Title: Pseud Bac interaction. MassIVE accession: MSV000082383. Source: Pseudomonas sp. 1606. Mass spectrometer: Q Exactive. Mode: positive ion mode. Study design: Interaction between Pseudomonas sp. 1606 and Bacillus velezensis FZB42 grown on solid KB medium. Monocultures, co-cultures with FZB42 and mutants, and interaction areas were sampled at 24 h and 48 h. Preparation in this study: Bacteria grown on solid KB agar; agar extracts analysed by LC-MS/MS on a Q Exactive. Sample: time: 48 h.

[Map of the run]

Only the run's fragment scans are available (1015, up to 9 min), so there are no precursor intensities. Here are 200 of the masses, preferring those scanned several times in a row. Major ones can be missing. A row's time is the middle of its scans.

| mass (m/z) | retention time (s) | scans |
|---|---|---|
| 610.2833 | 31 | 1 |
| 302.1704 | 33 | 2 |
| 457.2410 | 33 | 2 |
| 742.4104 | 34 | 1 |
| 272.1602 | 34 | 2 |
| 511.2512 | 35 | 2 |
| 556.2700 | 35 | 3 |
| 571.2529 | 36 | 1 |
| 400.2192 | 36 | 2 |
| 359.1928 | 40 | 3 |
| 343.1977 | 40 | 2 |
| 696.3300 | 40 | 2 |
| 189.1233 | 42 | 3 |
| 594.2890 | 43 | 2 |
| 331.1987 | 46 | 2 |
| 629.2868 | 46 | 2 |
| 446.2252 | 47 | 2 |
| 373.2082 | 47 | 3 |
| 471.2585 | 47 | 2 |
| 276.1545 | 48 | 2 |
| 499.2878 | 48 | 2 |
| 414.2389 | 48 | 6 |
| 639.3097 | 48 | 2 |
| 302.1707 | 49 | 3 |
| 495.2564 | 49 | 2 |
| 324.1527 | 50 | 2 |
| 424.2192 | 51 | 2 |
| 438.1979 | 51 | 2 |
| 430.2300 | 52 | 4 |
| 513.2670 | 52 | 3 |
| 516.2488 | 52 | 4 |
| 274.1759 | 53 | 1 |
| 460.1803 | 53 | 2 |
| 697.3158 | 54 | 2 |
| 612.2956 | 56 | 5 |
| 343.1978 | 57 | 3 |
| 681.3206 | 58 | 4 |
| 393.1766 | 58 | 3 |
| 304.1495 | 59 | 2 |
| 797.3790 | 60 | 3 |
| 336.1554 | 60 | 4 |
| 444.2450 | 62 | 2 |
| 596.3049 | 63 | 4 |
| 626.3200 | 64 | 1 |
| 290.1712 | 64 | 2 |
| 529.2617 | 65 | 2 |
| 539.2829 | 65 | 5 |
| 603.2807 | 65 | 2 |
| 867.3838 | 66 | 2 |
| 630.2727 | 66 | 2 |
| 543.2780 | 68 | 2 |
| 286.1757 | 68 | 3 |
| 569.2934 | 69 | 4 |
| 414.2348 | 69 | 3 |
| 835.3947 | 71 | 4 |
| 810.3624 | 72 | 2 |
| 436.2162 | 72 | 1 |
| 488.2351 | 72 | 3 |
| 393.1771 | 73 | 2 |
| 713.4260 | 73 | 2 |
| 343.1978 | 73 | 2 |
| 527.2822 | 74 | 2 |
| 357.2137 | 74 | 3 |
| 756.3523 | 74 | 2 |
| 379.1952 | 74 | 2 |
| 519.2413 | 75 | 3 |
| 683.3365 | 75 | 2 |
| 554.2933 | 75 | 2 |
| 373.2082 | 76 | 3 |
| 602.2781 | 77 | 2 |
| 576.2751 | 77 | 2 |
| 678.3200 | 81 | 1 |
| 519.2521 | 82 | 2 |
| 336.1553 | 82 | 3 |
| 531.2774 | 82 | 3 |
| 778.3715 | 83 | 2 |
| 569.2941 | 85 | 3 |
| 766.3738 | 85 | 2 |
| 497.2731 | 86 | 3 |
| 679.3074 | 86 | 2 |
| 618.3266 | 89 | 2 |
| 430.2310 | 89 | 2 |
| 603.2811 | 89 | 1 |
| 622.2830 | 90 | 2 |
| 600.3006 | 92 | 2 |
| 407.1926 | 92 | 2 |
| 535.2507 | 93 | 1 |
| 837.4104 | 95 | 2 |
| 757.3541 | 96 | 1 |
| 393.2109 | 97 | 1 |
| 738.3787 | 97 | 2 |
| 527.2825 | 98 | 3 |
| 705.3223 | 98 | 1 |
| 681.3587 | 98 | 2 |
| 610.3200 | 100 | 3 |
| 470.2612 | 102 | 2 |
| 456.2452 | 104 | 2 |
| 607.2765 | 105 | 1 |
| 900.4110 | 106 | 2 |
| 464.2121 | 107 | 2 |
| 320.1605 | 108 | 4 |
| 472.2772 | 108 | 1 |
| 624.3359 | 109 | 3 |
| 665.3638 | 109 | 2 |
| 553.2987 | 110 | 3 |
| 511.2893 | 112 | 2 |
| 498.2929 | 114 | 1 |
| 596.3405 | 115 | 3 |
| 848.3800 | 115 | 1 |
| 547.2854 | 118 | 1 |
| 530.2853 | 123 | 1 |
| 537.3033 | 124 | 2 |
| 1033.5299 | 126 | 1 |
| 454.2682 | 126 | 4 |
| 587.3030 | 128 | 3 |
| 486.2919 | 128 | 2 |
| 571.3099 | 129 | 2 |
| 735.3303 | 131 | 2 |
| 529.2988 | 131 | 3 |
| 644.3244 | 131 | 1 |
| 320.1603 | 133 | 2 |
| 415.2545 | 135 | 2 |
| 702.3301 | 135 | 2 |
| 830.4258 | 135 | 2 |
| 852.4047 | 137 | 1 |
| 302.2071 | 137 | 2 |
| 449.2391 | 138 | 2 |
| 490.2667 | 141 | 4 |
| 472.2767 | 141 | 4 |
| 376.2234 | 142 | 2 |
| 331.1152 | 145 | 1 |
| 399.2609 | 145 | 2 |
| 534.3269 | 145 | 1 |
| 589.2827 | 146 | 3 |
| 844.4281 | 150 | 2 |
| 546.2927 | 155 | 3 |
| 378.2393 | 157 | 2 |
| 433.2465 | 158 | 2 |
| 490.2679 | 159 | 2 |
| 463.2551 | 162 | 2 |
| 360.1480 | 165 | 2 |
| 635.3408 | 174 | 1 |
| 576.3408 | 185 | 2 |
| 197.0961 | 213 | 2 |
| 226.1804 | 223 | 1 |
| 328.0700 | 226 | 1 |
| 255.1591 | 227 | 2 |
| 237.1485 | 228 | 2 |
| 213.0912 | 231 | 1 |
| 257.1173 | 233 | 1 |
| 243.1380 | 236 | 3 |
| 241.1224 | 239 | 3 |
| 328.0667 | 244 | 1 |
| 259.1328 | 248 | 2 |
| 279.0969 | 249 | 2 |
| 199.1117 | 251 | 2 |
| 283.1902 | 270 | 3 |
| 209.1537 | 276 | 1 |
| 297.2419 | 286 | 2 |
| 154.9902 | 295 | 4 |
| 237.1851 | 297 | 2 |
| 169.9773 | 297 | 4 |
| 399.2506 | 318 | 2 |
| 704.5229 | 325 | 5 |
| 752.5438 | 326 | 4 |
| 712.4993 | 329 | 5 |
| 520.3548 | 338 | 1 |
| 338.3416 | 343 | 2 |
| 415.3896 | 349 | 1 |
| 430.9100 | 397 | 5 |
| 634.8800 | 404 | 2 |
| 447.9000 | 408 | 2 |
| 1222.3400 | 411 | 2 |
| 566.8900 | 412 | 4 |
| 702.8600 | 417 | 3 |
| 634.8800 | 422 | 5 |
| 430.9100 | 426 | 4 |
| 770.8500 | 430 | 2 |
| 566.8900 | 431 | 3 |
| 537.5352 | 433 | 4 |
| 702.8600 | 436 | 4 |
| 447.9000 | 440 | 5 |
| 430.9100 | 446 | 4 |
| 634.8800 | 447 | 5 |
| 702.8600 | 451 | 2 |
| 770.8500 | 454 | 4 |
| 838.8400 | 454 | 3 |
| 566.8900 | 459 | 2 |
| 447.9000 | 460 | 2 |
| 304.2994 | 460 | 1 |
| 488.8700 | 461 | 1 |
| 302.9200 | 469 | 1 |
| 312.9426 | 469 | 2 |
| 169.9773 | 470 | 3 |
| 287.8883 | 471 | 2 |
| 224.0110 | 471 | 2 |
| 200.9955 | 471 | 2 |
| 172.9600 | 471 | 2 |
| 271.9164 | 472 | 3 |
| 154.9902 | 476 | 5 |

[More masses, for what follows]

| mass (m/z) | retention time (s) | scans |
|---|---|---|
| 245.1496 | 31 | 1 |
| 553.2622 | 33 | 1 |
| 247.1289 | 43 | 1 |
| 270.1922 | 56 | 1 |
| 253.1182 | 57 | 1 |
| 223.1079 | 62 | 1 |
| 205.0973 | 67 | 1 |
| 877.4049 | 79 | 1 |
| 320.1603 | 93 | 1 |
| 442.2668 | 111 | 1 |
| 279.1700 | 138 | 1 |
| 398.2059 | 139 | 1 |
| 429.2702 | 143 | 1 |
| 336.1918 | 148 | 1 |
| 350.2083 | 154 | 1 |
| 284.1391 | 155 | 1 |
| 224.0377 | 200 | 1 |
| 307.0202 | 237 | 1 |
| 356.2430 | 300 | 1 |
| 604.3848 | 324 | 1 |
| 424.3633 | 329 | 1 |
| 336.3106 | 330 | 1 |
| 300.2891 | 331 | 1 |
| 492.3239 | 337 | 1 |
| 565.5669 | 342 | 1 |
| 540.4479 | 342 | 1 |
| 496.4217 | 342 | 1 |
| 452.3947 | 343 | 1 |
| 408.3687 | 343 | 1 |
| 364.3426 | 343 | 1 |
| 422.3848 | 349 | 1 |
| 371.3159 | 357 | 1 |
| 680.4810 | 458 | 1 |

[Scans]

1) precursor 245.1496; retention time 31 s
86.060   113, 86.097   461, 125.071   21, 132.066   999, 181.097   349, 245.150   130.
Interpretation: [M+H]+ of C11H20N2O4; a weak lead is CC(C)CC(N)C(=O)N1CC(O)CC1C(=O)O or something close to it.
Fragment ions:
245.150 precursor
181.097 C9H13N2O2+
132.066 C5H10NO3+ loss of C6H11NO
86.097 C5H12N+ loss of C6H9NO4
86.060 C4H8NO+ loss of C7H13NO3

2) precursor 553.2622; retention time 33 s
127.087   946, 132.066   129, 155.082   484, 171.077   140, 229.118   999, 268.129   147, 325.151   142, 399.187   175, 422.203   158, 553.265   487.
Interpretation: [M+H]+ of C24H36N6O9; a weak lead is NCC(=O)N1CCCC1C(=O)N1CC(O)CC1C(=O)NCC(=O)N1CCCC1C(=O)N1CC(O)CC1C(=O)O or something close to it.
Fragment ions:
553.265 precursor
422.203 C19H28N5O6+ loss of C5H9NO3
399.187 C17H27N4O7+ loss of C7H10N2O2
268.129 C12H18N3O4+
229.118 C10H17N2O4+
171.077 C7H11N2O3+
155.082 C7H11N2O2+
132.066 C5H10NO3+
127.087 C6H11N2O+

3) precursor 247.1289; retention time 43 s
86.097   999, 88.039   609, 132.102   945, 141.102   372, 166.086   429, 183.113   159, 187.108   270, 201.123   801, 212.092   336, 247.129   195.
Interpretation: [M+H]+ of aspartylleucine (C10H18N2O5); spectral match. C(C(C)C)C(NC(=O)C(N)CC(=O)O)C(=O)O No standard was run, so an isomer is possible. Compound class: Carboxylic acids and derivatives.
Fragment ions:
247.129 precursor
212.092 C10H14NO4+ loss of H2O + NH3
201.123 C9H17N2O3+ loss of CH2O2
187.108 C8H15N2O3+ loss of C2H4O2
183.113 C9H15N2O2+ loss of CH2O2 + H2O
166.086 C9H12NO2+
141.102 C7H13N2O+ loss of C3H6O4
132.102 C6H14NO2+ loss of C4H5NO3
88.039 C3H6NO2+ loss of C7H13NO3
86.097 C5H12N+ loss of C5H7NO5

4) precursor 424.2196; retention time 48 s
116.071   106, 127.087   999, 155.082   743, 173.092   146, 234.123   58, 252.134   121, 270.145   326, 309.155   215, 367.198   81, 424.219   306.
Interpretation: [M+H]+ of C19H29N5O6; probably NCC(=O)N1CCCC1C(=O)N1CCCC1C(=O)NCC(=O)N1CCCC1C(=O)O or a near isomer. Class: Polypeptides.
Fragment ions:
424.219 precursor
367.198 C17H27N4O5+ loss of C2H3NO
309.155 C14H21N4O4+ loss of C5H9NO2
270.145 C12H20N3O4+ loss of C7H10N2O2
252.134 C12H18N3O3+ loss of C7H12N2O3
234.123 C12H16N3O2+ loss of C7H14N2O4
173.092 C7H13N2O3+
155.082 C7H11N2O2+
127.087 C6H11N2O+
116.071 C5H10NO2+

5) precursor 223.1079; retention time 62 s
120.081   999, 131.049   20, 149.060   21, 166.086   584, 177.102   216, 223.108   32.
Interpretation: [M+H]+ of Glycyl-L-phenylalanine (C11H14N2O3); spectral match. NCC(=O)NC(Cc1ccccc1)C(=O)O.
Fragment ions:
223.108 precursor
177.102 C10H13N2O+ loss of CH2O2
166.086 C9H12NO2+ (piece *NC(Cc1ccccc1)C(=O)O)
149.060 C9H9O2+ (piece *C(Cc1ccccc1)C(=O)O)
131.049 C9H7O+ loss of C2H8N2O2
120.081 C8H10N+ phenylalanine immonium

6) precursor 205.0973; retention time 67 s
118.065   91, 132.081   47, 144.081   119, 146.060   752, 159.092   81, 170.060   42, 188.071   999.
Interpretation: Tryptophan, C11H12N2O2, [M+H]+, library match (level 2). SMILES OC(=O)C(N)Cc1c[nH]c2ccccc12 Ambiguous: O=C(O)CNCc1c[nH]c2ccccc12 fits too.
Fragment ions:
188.071 C11H10NO2+ loss of NH3
170.060 C11H8NO+ loss of H2O + NH3
159.092 C10H11N2+ loss of CH2O2
146.060 C9H8NO+ loss of C2H5NO
144.081 C10H10N+ loss of CH3NO2
132.081 C9H10N+ loss of C2H3NO2
118.065 C8H8N+ loss of C3H5NO2

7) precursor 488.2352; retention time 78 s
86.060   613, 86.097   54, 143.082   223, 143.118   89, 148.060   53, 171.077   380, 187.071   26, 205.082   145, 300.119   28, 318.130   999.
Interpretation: [M+H]+ of C20H33N5O9; a weak lead is CC(C)CC(NC(=O)CN)C(=O)N1CC(O)CC1C(=O)NCC(=O)NC(CCC(=O)O)C(=O)O or something close to it. Class: Carboxylic acids and derivatives.
Possible structures for C20H33N5O9 [M+H]+ (probability):
CC(C)CC(NC(=O)CN)C(=O)N1CC(O)CC1C(=O)NCC(=O)NC(CCC(=O)O)C(=O)O 0.41
CCC(C)C(NC(=O)CN)C(=O)N1CC(O)CC1C(=O)NCC(=O)NC(CCC(=O)O)C(=O)O (in silico) 0.04
none of these 0.55
Fragment ions:
318.130 C12H20N3O7+ loss of C8H14N2O2
205.082 C7H13N2O5+
171.077 C7H11N2O3+
148.060 C5H10NO4+
143.118 C7H15N2O+
143.082 C6H11N2O2+
86.097 C5H12N+
86.060 C4H8NO+

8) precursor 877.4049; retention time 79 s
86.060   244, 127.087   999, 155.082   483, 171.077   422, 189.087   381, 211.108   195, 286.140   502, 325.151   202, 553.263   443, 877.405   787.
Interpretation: [M+H]+ of C38H56N10O14; a weak lead is NCC(=O)N1CCCC1C(=O)N1CC(O)CC1C(=O)NCC(=O)N1CCCC1C(=O)N1CC(O)CC1C(=O)NCC(=O)N1CCCC1C(=O)N1CC(O)CC1C(=O)NCC(=O)O or something close to it. Class: Polypeptides.
Possible structures for C38H56N10O14 [M+H]+ (probability):
NCC(=O)N1CCCC1C(=O)N1CC(O)CC1C(=O)NCC(=O)N1CCCC1C(=O)N1CC(O)CC1C(=O)NCC(=O)N1CCCC1C(=O)N1CC(O)CC1C(=O)NCC(=O)O 0.38
NCC(=O)N1CC(O)CC1C(=O)N1CCCC1C(=O)NCC(=O)N1CC(O)CC1C(=O)N1CCCC1C(=O)NCC(=O)N1CC(O)CC1C(=O)N1CCCC1C(=O)NCC(=O)O 0.12
none of these 0.50
Fragment ions:
877.405 precursor
286.140 C12H20N3O5+
211.108 C10H15N2O3+
171.077 C7H11N2O3+
155.082 C7H11N2O2+
127.087 C6H11N2O+
86.060 C4H8NO+

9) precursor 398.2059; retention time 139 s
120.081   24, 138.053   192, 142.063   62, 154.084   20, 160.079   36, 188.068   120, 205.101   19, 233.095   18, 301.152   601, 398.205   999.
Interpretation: [M+Na]+ of C20H29N3O4; a weak lead is Phe-Leu-Pro, CC(C)CC(NC(=O)C(N)Cc1ccccc1)C(=O)N1CCCC1C(=O)O or something close to it.
Possible structures for C20H29N3O4 [M+Na]+ (probability):
Phe-Ile-Pro, CCC(C)C(NC(=O)C(N)Cc1ccccc1)C(=O)N1CCCC1C(=O)O 0.10
Phe-Leu-Pro, CC(C)CC(NC(=O)C(N)Cc1ccccc1)C(=O)N1CCCC1C(=O)O 0.10
none of these 0.80
Fragment ions:
398.205 precursor
301.152 C15H22N2NaO3+ loss of C5H7NO
188.068 C9H11NNaO2+
142.063 C8H9NNa+
138.053 C5H9NNaO2+
120.081 C8H10N+

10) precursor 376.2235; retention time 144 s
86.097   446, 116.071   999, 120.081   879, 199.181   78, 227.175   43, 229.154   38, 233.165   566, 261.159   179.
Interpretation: Comes out with scan 9, and the two masses fit one molecule, C20H29N3O4, as [M+Na]+ there and [M+H]+ here. Going by this scan only: [M+H]+ of C20H29N3O4; a weak lead is Leu-Phe-Pro, CC(C)CC(N)C(=O)NC(Cc1ccccc1)C(=O)N1CCCC1C(=O)O or something close to it. Class: Carboxylic acids and derivatives.
Possible structures for C20H29N3O4 [M+H]+ (probability):
Leu-Phe-Pro, CC(C)CC(N)C(=O)NC(Cc1ccccc1)C(=O)N1CCCC1C(=O)O 0.25
Ile-Phe-Pro, CCC(C)C(N)C(=O)NC(Cc1ccccc1)C(=O)N1CCCC1C(=O)O 0.09
Phe-Leu-Pro, CC(C)CC(NC(=O)C(N)Cc1ccccc1)C(=O)N1CCCC1C(=O)O 0.04
Phe-Ile-Pro, CCC(C)C(NC(=O)C(N)Cc1ccccc1)C(=O)N1CCCC1C(=O)O 0.04
none of these 0.58
Fragment ions:
261.159 C15H21N2O2+ loss of C5H9NO2
233.165 C14H21N2O+ loss of C6H9NO3
227.175 C12H23N2O2+ loss of C8H7NO2
199.181 C11H23N2O+ loss of C9H7NO3
120.081 C8H10N+
116.071 C5H10NO2+
86.097 C5H12N+

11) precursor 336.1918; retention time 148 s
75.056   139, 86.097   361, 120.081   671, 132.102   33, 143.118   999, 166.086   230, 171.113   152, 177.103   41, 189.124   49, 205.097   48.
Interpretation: [M+H]+ of C17H25N3O4; a weak lead is Gly-Leu-Phe, CC(C)CC(NC(=O)CN)C(=O)NC(Cc1ccccc1)C(=O)O or something close to it.
Possible structures for C17H25N3O4 [M+H]+ (probability):
Gly-Leu-Phe, CC(C)CC(NC(=O)CN)C(=O)NC(Cc1ccccc1)C(=O)O 0.29
Gly-Phe-Leu, CC(C)CC(NC(=O)C(Cc1ccccc1)NC(=O)CN)C(=O)O 0.05
Gly-Phe-Ile, CCC(C)C(NC(=O)C(Cc1ccccc1)NC(=O)CN)C(=O)O 0.05
Gly-Ile-Phe, CCC(C)C(NC(=O)CN)C(=O)NC(Cc1ccccc1)C(=O)O 0.05
none of these 0.56
Fragment ions:
205.097 C11H13N2O2+ loss of C6H13NO2
189.124 C8H17N2O3+ loss of C9H9NO
177.103 C10H13N2O+ loss of C7H13NO3
171.113 C8H15N2O2+ loss of C9H11NO2
166.086 C9H12NO2+ loss of C8H14N2O2
143.118 C7H15N2O+ loss of C10H11NO3
120.081 C8H10N+
86.097 C5H12N+
75.056 C2H7N2O+

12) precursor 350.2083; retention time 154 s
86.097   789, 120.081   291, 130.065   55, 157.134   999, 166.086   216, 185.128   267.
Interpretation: [M+H]+ of C18H27N3O4; probably Ile-Ala-Phe, CCC(C)C(N)C(=O)NC(C)C(=O)NC(Cc1ccccc1)C(=O)O or a near isomer. Class: Polypeptides.
Fragment ions:
185.128 C9H17N2O2+ loss of C9H11NO2
166.086 C9H12NO2+ loss of C9H16N2O2
157.134 C8H17N2O+ loss of C10H11NO3
130.065 C9H8N+
120.081 C8H10N+
86.097 C5H12N+

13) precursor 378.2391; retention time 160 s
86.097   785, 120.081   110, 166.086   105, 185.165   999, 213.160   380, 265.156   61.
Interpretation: [M+H]+ of C20H31N3O4; a weak lead is Ile-Val-Phe, CCC(C)C(N)C(=O)NC(C(=O)NC(Cc1ccccc1)C(=O)O)C(C)C or something close to it. Class: Polypeptides.
Possible structures for C20H31N3O4 [M+H]+ (probability):
Ile-Val-Phe, CCC(C)C(N)C(=O)NC(C(=O)NC(Cc1ccccc1)C(=O)O)C(C)C 0.13
Leu-Val-Phe, CC(C)CC(N)C(=O)NC(C(=O)NC(Cc1ccccc1)C(=O)O)C(C)C 0.10
Val-Leu-Phe, CC(C)CC(NC(=O)C(N)C(C)C)C(=O)NC(Cc1ccccc1)C(=O)O 0.07
Val-Ile-Phe, CCC(C)C(NC(=O)C(N)C(C)C)C(=O)NC(Cc1ccccc1)C(=O)O 0.06
none of these 0.64
Fragment ions:
265.156 C14H21N2O3+ loss of C6H11NO
213.160 C11H21N2O2+ loss of C9H11NO2
185.165 C10H21N2O+ loss of C10H11NO3
166.086 C9H12NO2+
120.081 C8H10N+
86.097 C5H12N+

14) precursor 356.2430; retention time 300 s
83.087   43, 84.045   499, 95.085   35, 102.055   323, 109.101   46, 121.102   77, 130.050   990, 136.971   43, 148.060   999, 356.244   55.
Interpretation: A weak lead: FA 14:1 amide of glutamic acid, C19H33NO5, [M+H]+.
Fragment ions:
356.244 precursor
148.060 C5H10NO4+
130.050 C5H8NO3+
121.102 C9H13+
109.101 C8H13+
102.055 C4H8NO2+
84.045 C4H6NO+
83.087 C6H11+

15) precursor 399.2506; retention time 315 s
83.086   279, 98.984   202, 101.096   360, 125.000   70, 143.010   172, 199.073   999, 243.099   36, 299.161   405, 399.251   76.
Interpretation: [M+H]+ of Tri(butoxyethyl)phosphate (C18H39O7P); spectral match. CCCCOCCOP(=O)(OCCOCCCC)OCCOCCCC Stereochemistry is not determined.
Fragment ions:
399.251 precursor
299.161 C12H28O6P+ (piece *OP(=O)(OCCOCCCC)OCCOCCCC)
243.099 C8H20O6P+ loss of C10H20O
199.073 C6H16O5P+
143.010 C2H8O5P+
125.000 C2H6O4P+
101.096 C6H13O+ (piece *CCOCCCC)
98.984 H4O4P+
83.086 C6H11+

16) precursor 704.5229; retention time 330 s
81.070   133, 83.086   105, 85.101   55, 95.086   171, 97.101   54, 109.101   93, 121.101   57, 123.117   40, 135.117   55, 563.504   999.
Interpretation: phosphatidylethanolamine; PE 33:1; C38H74NO8P; [M+H]+. Only the total of carbons and double bonds is known.
Fragment ions:
563.504 C36H67O4+ loss of C2H8NO4P
135.117 C10H15+
121.101 C9H13+
109.101 C8H13+
97.101 C7H13+
95.086 C7H11+
85.101 C6H13+
83.086 C6H11+
81.070 C6H9+

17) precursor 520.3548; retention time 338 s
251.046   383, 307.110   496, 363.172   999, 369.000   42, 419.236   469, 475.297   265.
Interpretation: Tentatively bis(2,4-ditert-butylphenyl) ethyl phosphate, CCOP(=O)(Oc1ccc(C(C)(C)C)cc1C(C)(C)C)Oc1ccc(C(C)(C)C)cc1C(C)(C)C (C30H47O4P, [M+NH4]+).
Possible structures for C30H47O4P [M+NH4]+ (probability):
bis(2,4-ditert-butylphenyl) ethyl phosphate, CCOP(=O)(Oc1ccc(C(C)(C)C)cc1C(C)(C)C)Oc1ccc(C(C)(C)C)cc1C(C)(C)C 0.65
none of these 0.35
Fragment ions:
475.297 C28H44O4P+ loss of C2H7N
419.236 C24H36O4P+ loss of C6H15N
363.172 C20H28O4P+ loss of C10H23N
307.110 C16H20O4P+
251.046 C12H12O4P+

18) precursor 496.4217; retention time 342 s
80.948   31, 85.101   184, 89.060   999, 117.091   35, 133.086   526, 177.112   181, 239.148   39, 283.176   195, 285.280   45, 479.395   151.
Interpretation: [M+NH4]+ of C26H54O7; a weak lead is 3,6,9,12,15,18-Hexaoxadotriacontan-1-ol, CCCCCCCCCCCCCCOCCOCCOCCOCCOCCOCCO or something close to it. Class: Organooxygen compounds.
Fragment ions:
479.395 C26H55O7+ loss of NH3
283.176 C12H27O7+
85.101 C6H13+

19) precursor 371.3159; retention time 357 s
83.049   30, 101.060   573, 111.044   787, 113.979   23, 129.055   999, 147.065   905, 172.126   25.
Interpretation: Level 2: Di(2-ethylhexyl) adipate | C22H42O4 | [M+H]+ | CCCCC(CC)COC(=O)CCCCC(=O)OCC(CC)CCCC. (Lipids and lipid-like molecules > Fatty Acyls).
Fragment ions:
147.065 C6H11O4+
129.055 C6H9O3+
111.044 C6H7O2+
101.060 C5H9O2+
83.049 C5H7O+

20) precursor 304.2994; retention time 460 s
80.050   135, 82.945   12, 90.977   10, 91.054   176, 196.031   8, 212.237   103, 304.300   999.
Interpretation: [M]+ of C21H38N; a weak lead is Benzododecinium, CCCCCCCCCCCC[N+](C)(C)Cc1ccccc1 or something close to it.
Fragment ions:
304.300 precursor
212.237 C14H30N+ loss of C7H8
91.054 C7H7+
80.050 C5H6N+

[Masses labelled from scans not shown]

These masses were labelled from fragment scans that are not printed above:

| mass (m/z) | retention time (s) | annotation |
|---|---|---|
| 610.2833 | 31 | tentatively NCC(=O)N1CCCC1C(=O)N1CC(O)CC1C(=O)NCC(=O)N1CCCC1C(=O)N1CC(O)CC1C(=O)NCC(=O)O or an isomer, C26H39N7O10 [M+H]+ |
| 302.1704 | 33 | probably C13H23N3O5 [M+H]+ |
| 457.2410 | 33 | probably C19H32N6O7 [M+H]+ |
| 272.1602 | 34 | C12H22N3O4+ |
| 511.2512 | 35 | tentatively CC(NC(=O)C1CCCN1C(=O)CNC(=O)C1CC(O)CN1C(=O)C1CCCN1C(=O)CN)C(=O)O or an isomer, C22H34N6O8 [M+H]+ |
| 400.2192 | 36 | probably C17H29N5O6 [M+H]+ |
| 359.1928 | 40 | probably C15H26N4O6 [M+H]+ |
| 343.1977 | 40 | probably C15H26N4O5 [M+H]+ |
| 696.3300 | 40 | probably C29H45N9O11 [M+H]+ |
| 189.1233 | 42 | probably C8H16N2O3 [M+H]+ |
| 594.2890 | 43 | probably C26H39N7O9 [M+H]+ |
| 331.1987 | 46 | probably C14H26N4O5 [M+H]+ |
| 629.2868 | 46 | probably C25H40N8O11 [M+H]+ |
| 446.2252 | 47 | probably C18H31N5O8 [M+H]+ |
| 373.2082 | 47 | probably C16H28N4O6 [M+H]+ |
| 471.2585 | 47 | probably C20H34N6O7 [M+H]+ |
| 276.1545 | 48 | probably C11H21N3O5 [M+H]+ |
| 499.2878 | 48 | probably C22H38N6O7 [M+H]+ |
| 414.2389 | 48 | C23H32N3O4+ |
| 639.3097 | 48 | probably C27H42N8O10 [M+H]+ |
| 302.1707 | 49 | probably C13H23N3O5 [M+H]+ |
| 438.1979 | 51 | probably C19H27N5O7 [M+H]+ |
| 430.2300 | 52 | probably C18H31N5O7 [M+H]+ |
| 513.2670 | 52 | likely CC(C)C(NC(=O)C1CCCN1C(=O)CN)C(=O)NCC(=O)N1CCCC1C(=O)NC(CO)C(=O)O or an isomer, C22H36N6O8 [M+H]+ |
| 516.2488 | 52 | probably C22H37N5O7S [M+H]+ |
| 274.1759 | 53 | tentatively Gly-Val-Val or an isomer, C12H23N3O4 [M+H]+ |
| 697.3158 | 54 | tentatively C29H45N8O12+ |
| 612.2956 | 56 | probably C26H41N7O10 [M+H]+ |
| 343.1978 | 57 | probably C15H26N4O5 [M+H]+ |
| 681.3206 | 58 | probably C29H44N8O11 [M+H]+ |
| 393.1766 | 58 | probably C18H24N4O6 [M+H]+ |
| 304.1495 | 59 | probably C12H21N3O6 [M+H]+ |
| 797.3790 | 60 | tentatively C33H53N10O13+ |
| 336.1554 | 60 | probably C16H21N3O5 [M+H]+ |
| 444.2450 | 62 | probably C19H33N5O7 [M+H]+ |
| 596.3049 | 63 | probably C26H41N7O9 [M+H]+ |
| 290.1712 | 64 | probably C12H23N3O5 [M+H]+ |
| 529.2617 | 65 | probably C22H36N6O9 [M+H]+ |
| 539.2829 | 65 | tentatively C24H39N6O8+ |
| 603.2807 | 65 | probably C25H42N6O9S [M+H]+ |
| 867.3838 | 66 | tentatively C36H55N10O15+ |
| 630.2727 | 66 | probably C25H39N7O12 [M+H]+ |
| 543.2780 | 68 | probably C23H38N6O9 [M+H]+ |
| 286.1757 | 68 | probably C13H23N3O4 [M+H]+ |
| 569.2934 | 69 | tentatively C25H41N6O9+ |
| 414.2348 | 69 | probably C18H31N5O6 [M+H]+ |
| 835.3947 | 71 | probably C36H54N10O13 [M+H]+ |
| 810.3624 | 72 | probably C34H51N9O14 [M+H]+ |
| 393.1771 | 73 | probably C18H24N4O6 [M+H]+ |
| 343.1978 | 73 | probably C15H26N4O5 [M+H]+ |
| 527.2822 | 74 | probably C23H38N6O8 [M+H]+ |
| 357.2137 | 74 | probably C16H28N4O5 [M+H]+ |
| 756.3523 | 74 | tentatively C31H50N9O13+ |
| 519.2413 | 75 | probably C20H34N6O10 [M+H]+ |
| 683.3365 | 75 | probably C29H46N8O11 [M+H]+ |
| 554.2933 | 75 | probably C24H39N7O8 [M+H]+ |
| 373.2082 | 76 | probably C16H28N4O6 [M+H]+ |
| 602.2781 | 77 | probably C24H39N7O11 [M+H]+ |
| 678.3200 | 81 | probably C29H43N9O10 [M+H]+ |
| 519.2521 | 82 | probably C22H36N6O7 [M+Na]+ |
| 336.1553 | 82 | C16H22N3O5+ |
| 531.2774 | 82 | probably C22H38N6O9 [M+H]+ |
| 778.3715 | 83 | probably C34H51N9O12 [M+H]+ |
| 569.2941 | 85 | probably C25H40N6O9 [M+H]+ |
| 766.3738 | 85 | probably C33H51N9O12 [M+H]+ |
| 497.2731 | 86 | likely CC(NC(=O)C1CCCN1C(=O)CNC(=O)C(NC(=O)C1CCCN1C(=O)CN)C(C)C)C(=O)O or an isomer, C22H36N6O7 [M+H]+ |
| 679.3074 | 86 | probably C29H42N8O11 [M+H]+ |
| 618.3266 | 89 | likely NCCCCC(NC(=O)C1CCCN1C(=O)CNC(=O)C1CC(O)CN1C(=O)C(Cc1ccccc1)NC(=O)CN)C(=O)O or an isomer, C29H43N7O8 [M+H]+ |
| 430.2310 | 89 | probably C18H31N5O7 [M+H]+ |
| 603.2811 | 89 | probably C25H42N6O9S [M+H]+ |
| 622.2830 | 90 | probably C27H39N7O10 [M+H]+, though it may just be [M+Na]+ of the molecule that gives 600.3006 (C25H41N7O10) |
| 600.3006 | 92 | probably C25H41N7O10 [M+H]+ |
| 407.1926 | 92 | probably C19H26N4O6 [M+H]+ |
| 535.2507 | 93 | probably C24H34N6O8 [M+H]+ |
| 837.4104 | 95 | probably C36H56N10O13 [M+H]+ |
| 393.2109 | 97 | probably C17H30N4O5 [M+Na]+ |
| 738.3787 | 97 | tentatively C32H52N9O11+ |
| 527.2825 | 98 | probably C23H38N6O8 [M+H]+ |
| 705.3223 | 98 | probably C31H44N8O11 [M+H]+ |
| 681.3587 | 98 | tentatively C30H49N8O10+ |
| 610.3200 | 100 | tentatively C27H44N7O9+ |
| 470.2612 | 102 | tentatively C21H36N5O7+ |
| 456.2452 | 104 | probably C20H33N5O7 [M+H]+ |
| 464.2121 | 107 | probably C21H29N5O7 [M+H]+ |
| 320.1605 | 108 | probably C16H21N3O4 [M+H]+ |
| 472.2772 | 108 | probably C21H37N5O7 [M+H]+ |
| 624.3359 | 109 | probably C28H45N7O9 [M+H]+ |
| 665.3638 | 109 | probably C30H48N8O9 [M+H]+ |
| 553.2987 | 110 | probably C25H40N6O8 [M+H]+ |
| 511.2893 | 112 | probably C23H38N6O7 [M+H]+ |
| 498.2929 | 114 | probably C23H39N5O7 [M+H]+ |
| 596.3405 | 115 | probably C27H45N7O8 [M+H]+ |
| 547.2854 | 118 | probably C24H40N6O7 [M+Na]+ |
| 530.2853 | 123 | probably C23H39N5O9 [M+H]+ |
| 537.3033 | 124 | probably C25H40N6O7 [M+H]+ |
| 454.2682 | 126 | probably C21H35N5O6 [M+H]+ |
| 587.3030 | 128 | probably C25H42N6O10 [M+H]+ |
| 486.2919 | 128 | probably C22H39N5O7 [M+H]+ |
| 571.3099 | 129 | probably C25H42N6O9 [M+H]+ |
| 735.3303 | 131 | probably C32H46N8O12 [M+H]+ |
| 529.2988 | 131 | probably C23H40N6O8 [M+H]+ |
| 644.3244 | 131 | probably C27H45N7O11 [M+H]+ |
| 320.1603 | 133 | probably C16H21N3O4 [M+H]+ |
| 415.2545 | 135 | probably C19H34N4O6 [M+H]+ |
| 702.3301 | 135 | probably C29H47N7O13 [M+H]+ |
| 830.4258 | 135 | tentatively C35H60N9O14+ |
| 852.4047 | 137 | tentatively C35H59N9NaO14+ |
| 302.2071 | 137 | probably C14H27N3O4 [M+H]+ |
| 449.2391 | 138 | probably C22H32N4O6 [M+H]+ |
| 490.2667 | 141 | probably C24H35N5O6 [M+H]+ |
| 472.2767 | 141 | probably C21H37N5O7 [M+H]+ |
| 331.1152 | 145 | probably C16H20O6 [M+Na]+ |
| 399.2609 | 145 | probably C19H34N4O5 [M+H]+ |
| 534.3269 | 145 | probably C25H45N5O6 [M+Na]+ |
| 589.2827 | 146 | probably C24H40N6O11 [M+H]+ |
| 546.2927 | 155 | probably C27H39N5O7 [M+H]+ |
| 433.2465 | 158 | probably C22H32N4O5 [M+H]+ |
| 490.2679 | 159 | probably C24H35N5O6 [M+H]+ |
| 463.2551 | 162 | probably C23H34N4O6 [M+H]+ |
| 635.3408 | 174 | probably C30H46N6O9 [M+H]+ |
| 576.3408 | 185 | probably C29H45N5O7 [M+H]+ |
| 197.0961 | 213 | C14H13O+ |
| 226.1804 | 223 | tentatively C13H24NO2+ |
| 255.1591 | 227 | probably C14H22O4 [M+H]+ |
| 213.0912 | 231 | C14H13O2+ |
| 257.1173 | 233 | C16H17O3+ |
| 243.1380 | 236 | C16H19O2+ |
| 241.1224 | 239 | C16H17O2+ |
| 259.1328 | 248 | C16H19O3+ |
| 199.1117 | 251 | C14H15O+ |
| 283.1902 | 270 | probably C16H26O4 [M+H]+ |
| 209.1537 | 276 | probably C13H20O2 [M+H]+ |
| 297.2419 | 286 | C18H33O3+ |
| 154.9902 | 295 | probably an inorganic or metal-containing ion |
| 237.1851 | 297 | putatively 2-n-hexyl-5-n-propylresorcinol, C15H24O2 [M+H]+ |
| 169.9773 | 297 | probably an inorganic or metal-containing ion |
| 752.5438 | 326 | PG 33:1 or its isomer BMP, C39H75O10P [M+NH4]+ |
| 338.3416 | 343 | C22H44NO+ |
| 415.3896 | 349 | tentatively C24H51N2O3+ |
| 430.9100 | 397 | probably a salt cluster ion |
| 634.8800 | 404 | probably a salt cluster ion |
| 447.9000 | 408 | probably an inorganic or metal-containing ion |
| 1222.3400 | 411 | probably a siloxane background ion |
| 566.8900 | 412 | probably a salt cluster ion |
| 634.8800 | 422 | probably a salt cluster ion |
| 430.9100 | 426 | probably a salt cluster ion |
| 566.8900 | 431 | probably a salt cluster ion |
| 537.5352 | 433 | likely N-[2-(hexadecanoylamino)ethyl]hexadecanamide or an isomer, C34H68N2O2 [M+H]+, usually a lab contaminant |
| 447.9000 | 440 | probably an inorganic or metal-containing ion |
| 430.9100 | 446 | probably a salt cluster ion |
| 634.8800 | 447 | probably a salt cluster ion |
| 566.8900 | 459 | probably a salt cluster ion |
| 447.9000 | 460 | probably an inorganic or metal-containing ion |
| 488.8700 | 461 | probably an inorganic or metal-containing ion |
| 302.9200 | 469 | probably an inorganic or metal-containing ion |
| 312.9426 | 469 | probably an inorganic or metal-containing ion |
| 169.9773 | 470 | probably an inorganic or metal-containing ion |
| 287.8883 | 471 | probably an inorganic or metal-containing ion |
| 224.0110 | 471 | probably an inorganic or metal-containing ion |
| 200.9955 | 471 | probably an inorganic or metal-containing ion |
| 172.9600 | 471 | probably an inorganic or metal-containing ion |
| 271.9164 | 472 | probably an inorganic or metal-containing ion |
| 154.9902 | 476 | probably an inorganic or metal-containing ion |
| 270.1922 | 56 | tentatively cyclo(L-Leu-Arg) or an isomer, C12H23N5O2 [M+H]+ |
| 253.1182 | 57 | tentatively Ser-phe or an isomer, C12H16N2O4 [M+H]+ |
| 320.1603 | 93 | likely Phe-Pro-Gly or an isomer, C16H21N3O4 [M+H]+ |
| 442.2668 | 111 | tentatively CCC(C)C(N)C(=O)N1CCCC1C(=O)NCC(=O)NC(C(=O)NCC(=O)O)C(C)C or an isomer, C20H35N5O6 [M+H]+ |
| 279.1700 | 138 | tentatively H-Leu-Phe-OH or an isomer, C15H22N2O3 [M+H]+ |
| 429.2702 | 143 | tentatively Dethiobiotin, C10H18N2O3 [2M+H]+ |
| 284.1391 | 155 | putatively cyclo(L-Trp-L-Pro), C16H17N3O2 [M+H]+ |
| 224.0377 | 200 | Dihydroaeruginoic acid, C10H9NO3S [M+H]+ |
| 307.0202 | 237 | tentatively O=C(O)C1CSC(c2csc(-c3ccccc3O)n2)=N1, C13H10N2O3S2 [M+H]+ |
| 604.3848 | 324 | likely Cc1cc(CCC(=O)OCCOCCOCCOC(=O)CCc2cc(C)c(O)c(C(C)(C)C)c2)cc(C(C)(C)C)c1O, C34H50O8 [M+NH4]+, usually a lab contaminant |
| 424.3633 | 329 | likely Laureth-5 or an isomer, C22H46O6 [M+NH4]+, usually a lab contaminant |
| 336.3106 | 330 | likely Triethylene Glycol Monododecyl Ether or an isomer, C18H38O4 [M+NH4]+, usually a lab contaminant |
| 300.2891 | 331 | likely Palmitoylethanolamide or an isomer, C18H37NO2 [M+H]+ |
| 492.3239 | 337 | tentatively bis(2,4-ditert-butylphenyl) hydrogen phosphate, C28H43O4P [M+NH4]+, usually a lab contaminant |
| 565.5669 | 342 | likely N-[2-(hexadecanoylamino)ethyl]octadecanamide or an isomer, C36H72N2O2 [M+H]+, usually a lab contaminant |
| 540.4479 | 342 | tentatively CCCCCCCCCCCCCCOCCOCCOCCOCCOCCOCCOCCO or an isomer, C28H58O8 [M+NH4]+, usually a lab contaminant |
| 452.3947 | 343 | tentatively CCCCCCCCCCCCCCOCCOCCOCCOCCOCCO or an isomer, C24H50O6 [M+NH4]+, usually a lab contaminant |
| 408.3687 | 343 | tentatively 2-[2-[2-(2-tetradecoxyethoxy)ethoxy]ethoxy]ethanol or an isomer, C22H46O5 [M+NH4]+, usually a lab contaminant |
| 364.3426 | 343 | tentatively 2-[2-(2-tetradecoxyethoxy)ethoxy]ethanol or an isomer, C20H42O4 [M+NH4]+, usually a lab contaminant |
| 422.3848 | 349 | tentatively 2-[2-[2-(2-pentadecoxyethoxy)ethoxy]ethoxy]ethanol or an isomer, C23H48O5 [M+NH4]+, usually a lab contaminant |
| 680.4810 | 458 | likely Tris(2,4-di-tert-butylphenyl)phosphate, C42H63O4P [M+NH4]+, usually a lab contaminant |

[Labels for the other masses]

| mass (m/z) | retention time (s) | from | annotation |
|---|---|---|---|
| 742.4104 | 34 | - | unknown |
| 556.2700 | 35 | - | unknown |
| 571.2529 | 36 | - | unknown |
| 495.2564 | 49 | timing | probably [M+H-H2O]+ of the molecule that gives 513.2670 (C22H36N6O8) |
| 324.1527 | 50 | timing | probably [M+Na]+ of the molecule that gives 302.1707 (C13H23N3O5) |
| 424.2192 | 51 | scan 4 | likely NCC(=O)N1CCCC1C(=O)N1CCCC1C(=O)NCC(=O)N1CCCC1C(=O)O or an isomer, C19H29N5O6 [M+H]+ |
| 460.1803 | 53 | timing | probably [M+Na]+ of the molecule that gives 438.1979 (C19H27N5O7) |
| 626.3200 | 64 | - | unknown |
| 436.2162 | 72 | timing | probably [M+Na]+ of the molecule that gives 414.2348 (C18H31N5O6) |
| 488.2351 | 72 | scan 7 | tentatively CC(C)CC(NC(=O)CN)C(=O)N1CC(O)CC1C(=O)NCC(=O)NC(CCC(=O)O)C(=O)O or an isomer, C20H33N5O9 [M+H]+ |
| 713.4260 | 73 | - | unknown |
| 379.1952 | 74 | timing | probably [M+Na]+ of the molecule that gives 357.2137 (C16H28N4O5) |
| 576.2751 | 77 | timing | probably [M+Na]+ of the molecule that gives 554.2933 (C24H39N7O8) |
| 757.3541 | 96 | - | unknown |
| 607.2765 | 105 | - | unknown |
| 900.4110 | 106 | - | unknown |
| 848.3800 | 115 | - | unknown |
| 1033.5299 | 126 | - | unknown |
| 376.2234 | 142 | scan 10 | tentatively Leu-Phe-Pro or an isomer, C20H29N3O4 [M+H]+ |
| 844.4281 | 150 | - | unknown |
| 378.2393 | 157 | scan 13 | tentatively Ile-Val-Phe or an isomer, C20H31N3O4 [M+H]+ |
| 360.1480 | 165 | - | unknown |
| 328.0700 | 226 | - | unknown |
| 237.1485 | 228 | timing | probably [M+H-H2O]+ of the molecule that gives 255.1591 (C14H22O4) |
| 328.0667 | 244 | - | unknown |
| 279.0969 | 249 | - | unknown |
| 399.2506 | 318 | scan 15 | putatively Tri(butoxyethyl)phosphate, C18H39O7P [M+H]+, usually a lab contaminant |
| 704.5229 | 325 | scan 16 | PE 33:1, C38H74NO8P [M+H]+ |
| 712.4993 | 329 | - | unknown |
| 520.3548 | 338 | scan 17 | tentatively bis(2,4-ditert-butylphenyl) ethyl phosphate, C30H47O4P [M+NH4]+, usually a lab contaminant |
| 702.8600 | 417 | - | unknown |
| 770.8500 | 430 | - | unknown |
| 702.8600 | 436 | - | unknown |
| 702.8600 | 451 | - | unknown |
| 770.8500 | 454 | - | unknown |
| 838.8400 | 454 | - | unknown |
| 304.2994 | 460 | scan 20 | tentatively Benzododecinium or an isomer, C21H38N [M]+, usually a lab contaminant |
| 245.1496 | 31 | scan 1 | tentatively CC(C)CC(N)C(=O)N1CC(O)CC1C(=O)O or an isomer, C11H20N2O4 [M+H]+ |
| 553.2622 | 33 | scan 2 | tentatively NCC(=O)N1CCCC1C(=O)N1CC(O)CC1C(=O)NCC(=O)N1CCCC1C(=O)N1CC(O)CC1C(=O)O or an isomer, C24H36N6O9 [M+H]+ |
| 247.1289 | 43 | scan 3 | putatively aspartylleucine or an isomer, C10H18N2O5 [M+H]+ |
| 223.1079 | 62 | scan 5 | putatively Glycyl-L-phenylalanine, C11H14N2O3 [M+H]+ |
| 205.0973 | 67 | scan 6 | putatively Tryptophan or an isomer, C11H12N2O2 [M+H]+ |
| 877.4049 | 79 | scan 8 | tentatively NCC(=O)N1CCCC1C(=O)N1CC(O)CC1C(=O)NCC(=O)N1CCCC1C(=O)N1CC(O)CC1C(=O)NCC(=O)N1CCCC1C(=O)N1CC(O)CC1C(=O)NCC(=O)O or an isomer, C38H56N10O14 [M+H]+ |
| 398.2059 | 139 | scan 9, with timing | tentatively Phe-Leu-Pro or an isomer, C20H29N3O4 [M+Na]+, though it may just be [M+Na]+ of the molecule that gives 376.2234 (tentatively Leu-Phe-Pro or an isomer) |
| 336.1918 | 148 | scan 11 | tentatively Gly-Leu-Phe or an isomer, C17H25N3O4 [M+H]+ |
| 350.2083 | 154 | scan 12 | likely Ile-Ala-Phe or an isomer, C18H27N3O4 [M+H]+ |
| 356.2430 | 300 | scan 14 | tentatively FA 14:1 amide of glutamic acid, C19H33NO5 [M+H]+ |
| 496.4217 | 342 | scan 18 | tentatively 3,6,9,12,15,18-Hexaoxadotriacontan-1-ol or an isomer, C26H54O7 [M+NH4]+, usually a lab contaminant |
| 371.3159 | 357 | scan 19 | putatively Di(2-ethylhexyl) adipate, C22H42O4 [M+H]+, usually a lab contaminant |

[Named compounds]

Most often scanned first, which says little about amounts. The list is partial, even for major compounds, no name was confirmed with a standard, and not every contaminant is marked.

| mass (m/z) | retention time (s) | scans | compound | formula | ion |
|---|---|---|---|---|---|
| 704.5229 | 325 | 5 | PE 33:1 | C38H74NO8P | [M+H]+ |
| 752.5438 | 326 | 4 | PG 33:1 or its isomer BMP | C39H75O10P | [M+NH4]+ |
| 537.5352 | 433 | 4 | likely N-[2-(hexadecanoylamino)ethyl]hexadecanamide or an isomer, usually a lab contaminant | C34H68N2O2 | [M+H]+ |
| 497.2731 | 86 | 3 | likely CC(NC(=O)C1CCCN1C(=O)CNC(=O)C(NC(=O)C1CCCN1C(=O)CN)C(C)C)C(=O)O or an isomer | C22H36N6O7 | [M+H]+ |
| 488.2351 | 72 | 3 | tentatively CC(C)CC(NC(=O)CN)C(=O)N1CC(O)CC1C(=O)NCC(=O)NC(CCC(=O)O)C(=O)O or an isomer | C20H33N5O9 | [M+H]+ |
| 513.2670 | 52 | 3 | likely CC(C)C(NC(=O)C1CCCN1C(=O)CN)C(=O)NCC(=O)N1CCCC1C(=O)NC(CO)C(=O)O or an isomer | C22H36N6O8 | [M+H]+ |
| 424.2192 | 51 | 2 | likely NCC(=O)N1CCCC1C(=O)N1CCCC1C(=O)NCC(=O)N1CCCC1C(=O)O or an isomer | C19H29N5O6 | [M+H]+ |
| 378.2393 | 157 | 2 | tentatively Ile-Val-Phe or an isomer | C20H31N3O4 | [M+H]+ |
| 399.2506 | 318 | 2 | putatively Tri(butoxyethyl)phosphate, usually a lab contaminant | C18H39O7P | [M+H]+ |
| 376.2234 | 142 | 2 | tentatively Leu-Phe-Pro or an isomer | C20H29N3O4 | [M+H]+ |
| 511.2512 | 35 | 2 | tentatively CC(NC(=O)C1CCCN1C(=O)CNC(=O)C1CC(O)CN1C(=O)C1CCCN1C(=O)CN)C(=O)O or an isomer | C22H34N6O8 | [M+H]+ |
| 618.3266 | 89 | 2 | likely NCCCCC(NC(=O)C1CCCN1C(=O)CNC(=O)C1CC(O)CN1C(=O)C(Cc1ccccc1)NC(=O)CN)C(=O)O or an isomer | C29H43N7O8 | [M+H]+ |
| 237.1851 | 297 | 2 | putatively 2-n-hexyl-5-n-propylresorcinol | C15H24O2 | [M+H]+ |
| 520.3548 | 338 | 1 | tentatively bis(2,4-ditert-butylphenyl) ethyl phosphate, usually a lab contaminant | C30H47O4P | [M+NH4]+ |
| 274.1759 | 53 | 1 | tentatively Gly-Val-Val or an isomer | C12H23N3O4 | [M+H]+ |
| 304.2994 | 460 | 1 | tentatively Benzododecinium or an isomer, usually a lab contaminant | C21H38N | [M]+ |
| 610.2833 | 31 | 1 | tentatively NCC(=O)N1CCCC1C(=O)N1CC(O)CC1C(=O)NCC(=O)N1CCCC1C(=O)N1CC(O)CC1C(=O)NCC(=O)O or an isomer | C26H39N7O10 | [M+H]+ |
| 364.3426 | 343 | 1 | tentatively 2-[2-(2-tetradecoxyethoxy)ethoxy]ethanol or an isomer, usually a lab contaminant | C20H42O4 | [M+NH4]+ |
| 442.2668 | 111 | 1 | tentatively CCC(C)C(N)C(=O)N1CCCC1C(=O)NCC(=O)NC(C(=O)NCC(=O)O)C(C)C or an isomer | C20H35N5O6 | [M+H]+ |
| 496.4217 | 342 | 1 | tentatively 3,6,9,12,15,18-Hexaoxadotriacontan-1-ol or an isomer, usually a lab contaminant | C26H54O7 | [M+NH4]+ |
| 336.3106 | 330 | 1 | likely Triethylene Glycol Monododecyl Ether or an isomer, usually a lab contaminant | C18H38O4 | [M+NH4]+ |
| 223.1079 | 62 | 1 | putatively Glycyl-L-phenylalanine | C11H14N2O3 | [M+H]+ |
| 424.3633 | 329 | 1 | likely Laureth-5 or an isomer, usually a lab contaminant | C22H46O6 | [M+NH4]+ |
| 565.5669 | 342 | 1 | likely N-[2-(hexadecanoylamino)ethyl]octadecanamide or an isomer, usually a lab contaminant | C36H72N2O2 | [M+H]+ |
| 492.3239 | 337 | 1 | tentatively bis(2,4-ditert-butylphenyl) hydrogen phosphate, usually a lab contaminant | C28H43O4P | [M+NH4]+ |
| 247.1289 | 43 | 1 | putatively aspartylleucine or an isomer | C10H18N2O5 | [M+H]+ |
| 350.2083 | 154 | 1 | likely Ile-Ala-Phe or an isomer | C18H27N3O4 | [M+H]+ |
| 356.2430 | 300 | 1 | tentatively FA 14:1 amide of glutamic acid | C19H33NO5 | [M+H]+ |
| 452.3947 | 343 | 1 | tentatively CCCCCCCCCCCCCCOCCOCCOCCOCCOCCO or an isomer, usually a lab contaminant | C24H50O6 | [M+NH4]+ |
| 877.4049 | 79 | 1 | tentatively NCC(=O)N1CCCC1C(=O)N1CC(O)CC1C(=O)NCC(=O)N1CCCC1C(=O)N1CC(O)CC1C(=O)NCC(=O)N1CCCC1C(=O)N1CC(O)CC1C(=O)NCC(=O)O or an isomer | C38H56N10O14 | [M+H]+ |
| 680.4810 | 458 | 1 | likely Tris(2,4-di-tert-butylphenyl)phosphate, usually a lab contaminant | C42H63O4P | [M+NH4]+ |
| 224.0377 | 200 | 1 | Dihydroaeruginoic acid | C10H9NO3S | [M+H]+ |
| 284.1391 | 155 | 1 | putatively cyclo(L-Trp-L-Pro) | C16H17N3O2 | [M+H]+ |
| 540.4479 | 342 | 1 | tentatively CCCCCCCCCCCCCCOCCOCCOCCOCCOCCOCCOCCO or an isomer, usually a lab contaminant | C28H58O8 | [M+NH4]+ |
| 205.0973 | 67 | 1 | putatively Tryptophan or an isomer | C11H12N2O2 | [M+H]+ |
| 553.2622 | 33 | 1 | tentatively NCC(=O)N1CCCC1C(=O)N1CC(O)CC1C(=O)NCC(=O)N1CCCC1C(=O)N1CC(O)CC1C(=O)O or an isomer | C24H36N6O9 | [M+H]+ |
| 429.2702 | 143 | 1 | tentatively Dethiobiotin | C10H18N2O3 | [2M+H]+ |
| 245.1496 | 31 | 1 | tentatively CC(C)CC(N)C(=O)N1CC(O)CC1C(=O)O or an isomer | C11H20N2O4 | [M+H]+ |
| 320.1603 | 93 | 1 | likely Phe-Pro-Gly or an isomer | C16H21N3O4 | [M+H]+ |
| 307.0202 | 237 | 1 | tentatively O=C(O)C1CSC(c2csc(-c3ccccc3O)n2)=N1 | C13H10N2O3S2 | [M+H]+ |
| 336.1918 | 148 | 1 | tentatively Gly-Leu-Phe or an isomer | C17H25N3O4 | [M+H]+ |
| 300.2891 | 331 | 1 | likely Palmitoylethanolamide or an isomer | C18H37NO2 | [M+H]+ |
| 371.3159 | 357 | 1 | putatively Di(2-ethylhexyl) adipate, usually a lab contaminant | C22H42O4 | [M+H]+ |
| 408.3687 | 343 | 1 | tentatively 2-[2-[2-(2-tetradecoxyethoxy)ethoxy]ethoxy]ethanol or an isomer, usually a lab contaminant | C22H46O5 | [M+NH4]+ |
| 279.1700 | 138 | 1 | tentatively H-Leu-Phe-OH or an isomer | C15H22N2O3 | [M+H]+ |
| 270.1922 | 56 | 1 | tentatively cyclo(L-Leu-Arg) or an isomer | C12H23N5O2 | [M+H]+ |
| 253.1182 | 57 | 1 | tentatively Ser-phe or an isomer | C12H16N2O4 | [M+H]+ |
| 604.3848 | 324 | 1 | likely Cc1cc(CCC(=O)OCCOCCOCCOC(=O)CCc2cc(C)c(O)c(C(C)(C)C)c2)cc(C(C)(C)C)c1O, usually a lab contaminant | C34H50O8 | [M+NH4]+ |
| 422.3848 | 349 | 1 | tentatively 2-[2-[2-(2-pentadecoxyethoxy)ethoxy]ethoxy]ethanol or an isomer, usually a lab contaminant | C23H48O5 | [M+NH4]+ |